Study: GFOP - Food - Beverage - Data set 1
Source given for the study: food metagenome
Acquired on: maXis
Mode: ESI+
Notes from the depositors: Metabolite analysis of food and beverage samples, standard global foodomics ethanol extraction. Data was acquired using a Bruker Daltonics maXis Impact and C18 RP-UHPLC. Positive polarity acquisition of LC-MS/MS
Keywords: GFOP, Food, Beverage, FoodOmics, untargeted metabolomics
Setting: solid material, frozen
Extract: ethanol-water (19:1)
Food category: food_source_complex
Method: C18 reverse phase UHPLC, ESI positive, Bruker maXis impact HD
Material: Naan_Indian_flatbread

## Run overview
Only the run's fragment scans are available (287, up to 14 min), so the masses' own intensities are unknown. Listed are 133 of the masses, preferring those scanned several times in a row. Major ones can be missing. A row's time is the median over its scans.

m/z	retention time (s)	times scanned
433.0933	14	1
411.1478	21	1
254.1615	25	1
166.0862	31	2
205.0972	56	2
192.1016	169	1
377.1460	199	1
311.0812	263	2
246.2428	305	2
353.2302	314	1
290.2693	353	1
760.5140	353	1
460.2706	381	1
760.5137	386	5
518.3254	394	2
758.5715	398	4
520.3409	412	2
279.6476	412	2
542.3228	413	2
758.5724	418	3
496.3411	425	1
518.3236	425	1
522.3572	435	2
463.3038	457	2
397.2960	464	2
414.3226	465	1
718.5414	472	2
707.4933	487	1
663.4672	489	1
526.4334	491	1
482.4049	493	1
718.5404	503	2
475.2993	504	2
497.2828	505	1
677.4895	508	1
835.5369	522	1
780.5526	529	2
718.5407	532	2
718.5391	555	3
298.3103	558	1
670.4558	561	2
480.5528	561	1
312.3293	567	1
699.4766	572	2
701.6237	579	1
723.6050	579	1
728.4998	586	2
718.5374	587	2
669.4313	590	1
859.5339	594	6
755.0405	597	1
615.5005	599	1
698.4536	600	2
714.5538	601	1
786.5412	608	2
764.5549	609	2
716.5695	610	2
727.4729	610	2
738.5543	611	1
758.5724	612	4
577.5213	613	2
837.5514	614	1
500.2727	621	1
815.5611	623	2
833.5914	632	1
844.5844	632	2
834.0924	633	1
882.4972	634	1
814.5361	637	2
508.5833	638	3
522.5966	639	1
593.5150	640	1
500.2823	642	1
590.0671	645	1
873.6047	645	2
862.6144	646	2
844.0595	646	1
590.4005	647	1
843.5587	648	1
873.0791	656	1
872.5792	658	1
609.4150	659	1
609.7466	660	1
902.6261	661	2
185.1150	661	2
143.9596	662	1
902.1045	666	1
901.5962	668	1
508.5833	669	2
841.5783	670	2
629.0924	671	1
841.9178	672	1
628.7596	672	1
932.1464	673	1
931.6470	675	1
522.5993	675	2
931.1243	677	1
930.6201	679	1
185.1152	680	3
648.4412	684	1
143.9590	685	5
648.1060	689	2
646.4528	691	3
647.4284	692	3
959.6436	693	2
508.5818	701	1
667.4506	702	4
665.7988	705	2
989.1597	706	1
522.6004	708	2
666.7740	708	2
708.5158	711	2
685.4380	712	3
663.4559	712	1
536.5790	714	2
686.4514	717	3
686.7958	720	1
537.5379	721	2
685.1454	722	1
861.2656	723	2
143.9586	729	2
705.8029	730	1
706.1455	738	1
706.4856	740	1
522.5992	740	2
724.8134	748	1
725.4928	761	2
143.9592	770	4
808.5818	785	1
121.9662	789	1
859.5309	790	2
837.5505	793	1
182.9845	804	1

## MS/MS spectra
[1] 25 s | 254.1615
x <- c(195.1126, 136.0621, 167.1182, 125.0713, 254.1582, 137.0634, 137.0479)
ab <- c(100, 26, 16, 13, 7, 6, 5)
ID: Tentatively Verpacamide A, NC(N)=NCCCC1NC(=O)C2CCCN2C1=O or a related isomer (C11H19N5O2, [M+H]+). Likely class: Carboxylic acids and derivatives.
Peak assignments:
  125.0713 C6H9N2O+
  136.0621 C5H6N5+
  167.1182 C9H15N2O+ (C2H5N3O lost)
  195.1126 C10H15N2O2+ (CH5N3 lost)

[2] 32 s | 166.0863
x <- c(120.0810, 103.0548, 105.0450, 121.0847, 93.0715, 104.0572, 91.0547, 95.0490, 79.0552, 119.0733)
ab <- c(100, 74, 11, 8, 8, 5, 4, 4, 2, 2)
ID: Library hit: Phenylalanine; C9H11NO2; [M+H]+; NC(Cc1ccccc1)C(=O)O. Compound class: Organic acids and derivatives > Carboxylic acids and derivatives.
Peak assignments:
  79.0552 C6H7+ from *c1ccccc1
  91.0547 C7H7+ benzyl/tropylium
  95.0490 C6H7O+ (C3H5NO lost)
  103.0548 C8H7+ (CH5NO2 lost)
  120.0810 C8H10N+ phenylalanine immonium

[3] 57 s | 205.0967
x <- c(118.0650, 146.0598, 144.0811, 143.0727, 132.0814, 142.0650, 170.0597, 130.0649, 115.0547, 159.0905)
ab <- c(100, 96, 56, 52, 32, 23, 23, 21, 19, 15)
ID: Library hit: Tryptophan; C11H12N2O2; [M+H]+; NC(Cc1c[nH]c2ccccc12)C(=O)O. Class: Organoheterocyclic compounds / Indoles and derivatives.
Peak assignments:
  115.0547 C9H7+ (C2H6N2O2 lost)
  118.0650 C8H8N+ from *c1c[nH]c2ccccc12
  130.0649 C9H8N+ indolylmethyl (quinolinium)
  132.0814 C9H10N+ from *Cc1c[nH]c2ccccc12
  142.0650 C10H8N+ (CH5NO2 lost)
  143.0727 C10H9N+•
  144.0811 C10H10N+ (CH3NO2 lost)
  146.0598 C9H8NO+ (C2H5NO lost)
  170.0597 C11H8NO+ (H2O + NH3 lost)

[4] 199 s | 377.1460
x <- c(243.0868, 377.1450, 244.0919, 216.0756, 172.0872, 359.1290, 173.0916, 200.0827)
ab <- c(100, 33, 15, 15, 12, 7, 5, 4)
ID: [M+H]+, C17H20N4O6, Cc1cc2nc3c(O)nc(=O)nc-3n(CC(O)C(O)C(O)CO)c2cc1C, Riboflavin [level 2]. Belongs to Pteridines and derivatives.
Peak assignments:
  172.0872 C10H10N3+
  200.0827 C11H10N3O+
  216.0756 C11H10N3O2+
  377.1450 precursor

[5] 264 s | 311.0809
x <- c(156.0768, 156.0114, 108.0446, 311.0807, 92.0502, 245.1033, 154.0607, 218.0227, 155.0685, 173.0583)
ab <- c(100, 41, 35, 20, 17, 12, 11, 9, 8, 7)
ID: Likely Sulfadimethoxine, COc1cc(NS(=O)(=O)c2ccc(N)cc2)nc(OC)n1 (C12H14N4O4S, [M+H]+). Likely class: Benzene and substituted derivatives.
Peak assignments:
  92.0502 C6H6N+ from *c1ccc(N)cc1
  108.0446 C6H6NO+
  154.0607 C6H8N3O2+ from *Nc1cc(OC)nc(OC)n1
  156.0114 C6H6NO2S+ from *S(=O)(=O)c1ccc(N)cc1
  156.0768 C6H10N3O2+ from *Nc1cc(OC)nc(OC)n1
  218.0227 C6H8N3O4S+ from *S(=O)(=O)Nc1cc(OC)nc(OC)n1
  245.1033 C12H13N4O2+ (H2O2S lost)
  311.0807 precursor
Ranked candidates for C12H14N4O4S [M+H]+:
  0.79 Sulfadimethoxine, COc1cc(NS(=O)(=O)c2ccc(N)cc2)nc(OC)n1
  0.09 sulphamoprine, COc1cc(OC)nc(NS(=O)(=O)c2ccc(N)cc2)n1
  0.05 Sulfadoxine, COc1ncnc(NS(=O)(=O)c2ccc(N)cc2)c1OC
  0.07 other

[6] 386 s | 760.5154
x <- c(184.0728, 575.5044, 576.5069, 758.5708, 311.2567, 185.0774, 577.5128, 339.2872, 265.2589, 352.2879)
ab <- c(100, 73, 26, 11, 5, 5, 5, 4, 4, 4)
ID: [M+H]+ of PS 34:2, C40H74NO10P (rule-based lipid annotation).
Peak assignments:
  311.2567 C19H35O3+
  339.2872 C21H39O3+
  575.5044 C37H67O4+

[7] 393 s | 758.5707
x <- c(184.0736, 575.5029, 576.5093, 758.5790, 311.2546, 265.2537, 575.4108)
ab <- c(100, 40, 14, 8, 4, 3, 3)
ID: PC 34:2, C42H80NO8P, [M+H]+; phosphatidylcholine by its class-specific fragments.
Peak assignments:
  184.0736 C5H15NO4P+
  575.5029 C37H67O4+
  576.5093 C33H71NO4P+

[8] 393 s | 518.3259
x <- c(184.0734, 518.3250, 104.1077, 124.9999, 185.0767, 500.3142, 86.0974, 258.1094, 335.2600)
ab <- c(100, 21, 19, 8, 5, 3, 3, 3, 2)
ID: [M+H]+ of LPC 18:3, C26H48NO7P (rule-based lipid annotation).
Peak assignments:
  104.1077 C5H14NO+
  124.9999 C2H6O4P+
  184.0734 C5H15NO4P+
  518.3250 precursor

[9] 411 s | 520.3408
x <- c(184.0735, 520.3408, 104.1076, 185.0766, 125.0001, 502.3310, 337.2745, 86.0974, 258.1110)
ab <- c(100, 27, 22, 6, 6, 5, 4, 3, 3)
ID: Level 3: LPC 18:2 | C26H50NO7P | [M+H]+. Double-bond position and branching are not determined.
Peak assignments:
  104.1076 C5H14NO+
  125.0001 C2H6O4P+
  184.0735 C5H15NO4P+
  502.3310 C26H49NO6P+ (H2O lost)
  520.3408 precursor

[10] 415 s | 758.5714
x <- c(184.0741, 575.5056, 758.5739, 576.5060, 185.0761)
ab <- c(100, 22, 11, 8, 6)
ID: [M+H]+ of PC 34:2, C42H80NO8P (rule-based lipid annotation).
Peak assignments:
  184.0741 C5H15NO4P+
  575.5056 C37H67O4+
  758.5739 precursor

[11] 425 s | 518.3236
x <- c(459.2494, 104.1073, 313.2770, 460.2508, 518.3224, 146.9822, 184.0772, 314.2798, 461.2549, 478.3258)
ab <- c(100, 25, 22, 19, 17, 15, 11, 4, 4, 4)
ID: [M+Na]+ of LPC 16:0, C24H50NO7P.
Peak assignments:
  104.1073 C5H14NO+
  146.9822 C2H5NaO4P+
  313.2770 C22H35N+•
  459.2494 C21H41NaO7P+ (C3H9N lost)
  518.3224 precursor

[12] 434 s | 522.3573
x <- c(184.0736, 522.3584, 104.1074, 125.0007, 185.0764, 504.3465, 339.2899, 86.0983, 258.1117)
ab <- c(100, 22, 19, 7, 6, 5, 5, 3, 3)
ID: lysophosphatidylcholine; LPC 18:1; C26H52NO7P; [M+H]+.
Peak assignments:
  104.1074 C5H14NO+
  125.0007 C2H6O4P+
  184.0736 C5H15NO4P+
  339.2899 C21H39O3+
  504.3465 C26H51NO6P+ (H2O lost)
  522.3584 precursor

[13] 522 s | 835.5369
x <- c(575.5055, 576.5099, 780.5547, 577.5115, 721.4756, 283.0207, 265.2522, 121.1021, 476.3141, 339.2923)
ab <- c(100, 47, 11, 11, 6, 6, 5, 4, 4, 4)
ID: Tentatively the lipid PI 34:2 (C43H79O13P, [M+H]+).
Peak assignments:
  265.2522 C18H33O+
  283.0207 C8H12O9P+
  575.5055 C37H67O4+

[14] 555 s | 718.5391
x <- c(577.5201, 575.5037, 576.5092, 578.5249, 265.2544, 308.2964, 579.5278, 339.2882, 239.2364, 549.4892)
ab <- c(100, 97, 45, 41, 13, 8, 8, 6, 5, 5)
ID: phosphatidylethanolamine; PE 34:1; C39H76NO8P; [M+H]+. Sum composition; the individual chains are not resolved.
Peak assignments:
  239.2364 C16H31O+
  265.2544 C18H33O+
  308.2964 C20H38NO+
  339.2882 C21H39O3+
  549.4892 C35H65O4+
  575.5037 C37H67O4+
  577.5201 C37H69O4+

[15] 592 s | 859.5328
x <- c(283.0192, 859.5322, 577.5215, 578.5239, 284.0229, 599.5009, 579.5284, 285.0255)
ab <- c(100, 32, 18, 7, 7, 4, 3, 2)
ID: C43H81NaO13P+; most likely C43H81O13P as [M+Na]+. No structure assigned. Likely class: Glycerophospholipids.
Peak assignments:
  283.0192 C6H13NaO9P+
  577.5215 C37H69O4+
  859.5322 precursor

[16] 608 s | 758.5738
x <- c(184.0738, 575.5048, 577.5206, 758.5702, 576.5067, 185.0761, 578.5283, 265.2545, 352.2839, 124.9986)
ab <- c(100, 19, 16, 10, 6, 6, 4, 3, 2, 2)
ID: Fragments are those of a phosphatidylcholine. Mass fits PC 34:2, C42H80NO8P, as [M+H]+.
Peak assignments:
  184.0738 C5H15NO4P+
  575.5048 C37H67O4+
  577.5206 C37H69O4+
  758.5702 precursor

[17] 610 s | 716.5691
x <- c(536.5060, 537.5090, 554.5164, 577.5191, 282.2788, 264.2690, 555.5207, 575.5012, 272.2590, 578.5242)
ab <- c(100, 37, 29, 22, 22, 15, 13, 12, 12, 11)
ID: Likely the lipid HexCer 34:1;O3 (C40H77NO9, [M+H]+). This scan alone may not settle the call.
Peak assignments:
  264.2690 C18H34N+
  272.2590 C16H34NO2+
  282.2788 C18H36NO+
  536.5060 C34H66NO3+
  554.5164 C34H68NO4+
  575.5012 C37H67O4+
  577.5191 C37H69O4+

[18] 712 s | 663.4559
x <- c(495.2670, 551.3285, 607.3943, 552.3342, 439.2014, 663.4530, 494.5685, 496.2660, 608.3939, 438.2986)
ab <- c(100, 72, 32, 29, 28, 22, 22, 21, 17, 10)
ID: C42H63O4P, [M+H]+: Tris(2,4-di-tert-butylphenyl)phosphate or an isomer (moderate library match). CC(C)(C)c1ccc(OP(=O)(Oc2ccc(C(C)(C)C)cc2C(C)(C)C)Oc2ccc(C(C)(C)C)cc2C(C)(C)C)c(C(C)(C)C)c1. (Organic phosphoric acids and derivatives).
Peak assignments:
  439.2014 C26H32O4P+
  495.2670 C30H40O4P+
  551.3285 C34H48O4P+
  607.3943 C38H56O4P+ (C4H8 lost)
  663.4530 precursor

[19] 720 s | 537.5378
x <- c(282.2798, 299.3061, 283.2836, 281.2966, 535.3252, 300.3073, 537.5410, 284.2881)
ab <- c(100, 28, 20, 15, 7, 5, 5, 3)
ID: Tentatively N-[2-(hexadecanoylamino)ethyl]hexadecanamide, CCCCCCCCCCCCCCCC(=O)NCCNC(=O)CCCCCCCCCCCCCCC or a related isomer (C34H68N2O2, [M+H]+). Likely class: Fatty Acyls.
Peak assignments:
  281.2966 C18H37N2+
  282.2798 C18H36NO+
  299.3061 C18H39N2O+
  537.5410 precursor

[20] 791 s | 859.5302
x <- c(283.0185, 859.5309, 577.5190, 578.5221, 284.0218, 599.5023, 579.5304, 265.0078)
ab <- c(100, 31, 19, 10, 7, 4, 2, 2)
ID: C43H81NaO13P+; most likely C43H81O13P as [M+Na]+. No structure assigned. Likely class: Glycerophospholipids.
Peak assignments:
  283.0185 C6H13NaO9P+
  859.5309 precursor

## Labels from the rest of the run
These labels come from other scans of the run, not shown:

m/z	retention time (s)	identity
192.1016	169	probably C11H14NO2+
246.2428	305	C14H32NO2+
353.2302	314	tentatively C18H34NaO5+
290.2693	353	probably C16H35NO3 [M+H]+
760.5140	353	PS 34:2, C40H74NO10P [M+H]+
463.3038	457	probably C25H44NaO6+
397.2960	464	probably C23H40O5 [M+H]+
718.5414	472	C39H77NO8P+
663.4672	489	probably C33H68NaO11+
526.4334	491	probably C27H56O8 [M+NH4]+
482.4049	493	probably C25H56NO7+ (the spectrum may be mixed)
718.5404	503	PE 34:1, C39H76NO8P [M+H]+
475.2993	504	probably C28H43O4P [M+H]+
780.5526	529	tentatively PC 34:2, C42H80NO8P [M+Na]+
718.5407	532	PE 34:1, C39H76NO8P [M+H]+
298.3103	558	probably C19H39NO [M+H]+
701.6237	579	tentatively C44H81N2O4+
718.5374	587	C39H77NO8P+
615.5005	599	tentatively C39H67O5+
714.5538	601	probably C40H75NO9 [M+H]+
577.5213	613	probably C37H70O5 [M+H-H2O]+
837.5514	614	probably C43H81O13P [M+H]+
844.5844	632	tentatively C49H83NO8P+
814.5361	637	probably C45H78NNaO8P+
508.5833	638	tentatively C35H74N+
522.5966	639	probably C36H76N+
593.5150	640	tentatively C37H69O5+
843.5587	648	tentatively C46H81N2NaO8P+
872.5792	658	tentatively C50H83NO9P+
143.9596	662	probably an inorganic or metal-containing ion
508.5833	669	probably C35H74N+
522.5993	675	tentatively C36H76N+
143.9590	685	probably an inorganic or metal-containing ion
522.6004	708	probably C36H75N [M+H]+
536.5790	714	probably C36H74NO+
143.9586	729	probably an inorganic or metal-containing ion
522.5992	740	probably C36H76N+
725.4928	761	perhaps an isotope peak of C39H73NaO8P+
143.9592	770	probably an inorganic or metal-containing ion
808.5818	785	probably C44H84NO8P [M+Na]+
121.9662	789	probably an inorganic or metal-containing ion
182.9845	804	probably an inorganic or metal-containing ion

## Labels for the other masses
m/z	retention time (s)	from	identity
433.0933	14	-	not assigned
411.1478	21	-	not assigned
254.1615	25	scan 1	tentatively Verpacamide A or an isomer, C11H19N5O2 [M+H]+
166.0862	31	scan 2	putatively Phenylalanine, C9H11NO2 [M+H]+
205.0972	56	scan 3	putatively Tryptophan, C11H12N2O2 [M+H]+
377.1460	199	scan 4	putatively Riboflavin, C17H20N4O6 [M+H]+
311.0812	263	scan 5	likely Sulfadimethoxine, C12H14N4O4S [M+H]+, often an added standard
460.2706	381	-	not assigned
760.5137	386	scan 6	PS 34:2, C40H74NO10P [M+H]+
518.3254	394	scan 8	LPC 18:3, C26H48NO7P [M+H]+
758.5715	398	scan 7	PC 34:2, C42H80NO8P [M+H]+
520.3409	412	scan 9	LPC 18:2, C26H50NO7P [M+H]+
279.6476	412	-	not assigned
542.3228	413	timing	probably [M+Na]+ of the molecule that gives 520.3409 (LPC 18:2)
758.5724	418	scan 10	PC 34:2, C42H80NO8P [M+H]+
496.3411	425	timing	probably [M+H]+ of the molecule that gives 518.3236 (LPC 16:0)
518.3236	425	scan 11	LPC 16:0, C24H50NO7P [M+Na]+
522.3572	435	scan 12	LPC 18:1, C26H52NO7P [M+H]+
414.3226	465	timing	probably [M+NH4]+ of the molecule that gives 397.2960 (C23H40O5)
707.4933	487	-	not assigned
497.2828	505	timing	probably [M+Na]+ of the molecule that gives 475.2993 (C28H43O4P)
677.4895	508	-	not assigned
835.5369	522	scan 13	tentatively PI 34:2, C43H79O13P [M+H]+
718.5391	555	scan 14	PE 34:1, C39H76NO8P [M+H]+
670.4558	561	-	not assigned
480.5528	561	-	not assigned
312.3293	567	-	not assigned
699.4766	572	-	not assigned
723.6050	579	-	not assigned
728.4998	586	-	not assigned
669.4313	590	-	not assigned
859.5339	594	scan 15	probably C43H81O13P [M+Na]+
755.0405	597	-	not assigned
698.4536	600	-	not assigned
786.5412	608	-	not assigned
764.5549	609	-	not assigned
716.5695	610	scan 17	likely HexCer 34:1;O3, C40H77NO9 [M+H]+
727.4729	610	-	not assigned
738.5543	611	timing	probably [M+Na]+ of the molecule that gives 716.5695 (likely HexCer 34:1;O3)
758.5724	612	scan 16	PC 34:2, C42H80NO8P [M+H]+
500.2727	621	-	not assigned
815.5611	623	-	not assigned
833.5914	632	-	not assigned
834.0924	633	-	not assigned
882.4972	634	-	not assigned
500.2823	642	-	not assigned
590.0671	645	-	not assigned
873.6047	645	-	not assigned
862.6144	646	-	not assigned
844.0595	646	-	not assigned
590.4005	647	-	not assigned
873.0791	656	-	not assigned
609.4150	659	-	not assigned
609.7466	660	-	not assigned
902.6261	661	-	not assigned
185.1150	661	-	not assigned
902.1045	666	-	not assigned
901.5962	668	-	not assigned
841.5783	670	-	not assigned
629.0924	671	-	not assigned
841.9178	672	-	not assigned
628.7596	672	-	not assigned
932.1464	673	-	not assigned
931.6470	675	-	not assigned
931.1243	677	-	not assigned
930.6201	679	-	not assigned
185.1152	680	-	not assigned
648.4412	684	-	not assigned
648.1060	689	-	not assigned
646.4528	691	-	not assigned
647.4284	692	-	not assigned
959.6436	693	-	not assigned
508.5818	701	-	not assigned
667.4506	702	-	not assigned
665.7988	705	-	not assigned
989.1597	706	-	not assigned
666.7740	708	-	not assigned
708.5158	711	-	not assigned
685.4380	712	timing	probably [M+Na]+ of the molecule that gives 663.4559 (tentatively Tris(2,4-di-tert-butylphenyl)phosphate or an isomer), usually a lab contaminant
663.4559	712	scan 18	tentatively Tris(2,4-di-tert-butylphenyl)phosphate or an isomer, C42H63O4P [M+H]+, usually a lab contaminant
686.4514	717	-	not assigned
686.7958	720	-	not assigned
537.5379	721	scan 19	tentatively N-[2-(hexadecanoylamino)ethyl]hexadecanamide or an isomer, C34H68N2O2 [M+H]+, usually a lab contaminant
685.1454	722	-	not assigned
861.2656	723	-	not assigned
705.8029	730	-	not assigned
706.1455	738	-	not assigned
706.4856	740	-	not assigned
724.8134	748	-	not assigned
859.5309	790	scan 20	probably C43H81O13P [M+Na]+
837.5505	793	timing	probably [M+H]+ of the molecule that gives 859.5309 (C43H81O13P)

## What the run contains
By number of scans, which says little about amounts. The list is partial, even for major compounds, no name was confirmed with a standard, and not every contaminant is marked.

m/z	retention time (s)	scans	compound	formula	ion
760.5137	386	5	PS 34:2	C40H74NO10P	[M+H]+
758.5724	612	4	PC 34:2	C42H80NO8P	[M+H]+
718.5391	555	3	PE 34:1	C39H76NO8P	[M+H]+
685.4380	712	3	tentatively Tris(2,4-di-tert-butylphenyl)phosphate or an isomer, usually a lab contaminant	C42H63O4P	probably [M+Na]+
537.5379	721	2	tentatively N-[2-(hexadecanoylamino)ethyl]hexadecanamide or an isomer, usually a lab contaminant	C34H68N2O2	[M+H]+
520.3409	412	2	LPC 18:2	C26H50NO7P	[M+H]+
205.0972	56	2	putatively Tryptophan	C11H12N2O2	[M+H]+
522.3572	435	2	LPC 18:1	C26H52NO7P	[M+H]+
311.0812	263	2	likely Sulfadimethoxine, often an added standard	C12H14N4O4S	[M+H]+
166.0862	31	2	putatively Phenylalanine	C9H11NO2	[M+H]+
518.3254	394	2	LPC 18:3	C26H48NO7P	[M+H]+
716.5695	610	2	likely HexCer 34:1;O3	C40H77NO9	[M+H]+
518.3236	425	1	LPC 16:0	C24H50NO7P	[M+Na]+
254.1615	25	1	tentatively Verpacamide A or an isomer	C11H19N5O2	[M+H]+
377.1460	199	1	putatively Riboflavin	C17H20N4O6	[M+H]+
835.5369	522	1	tentatively PI 34:2	C43H79O13P	[M+H]+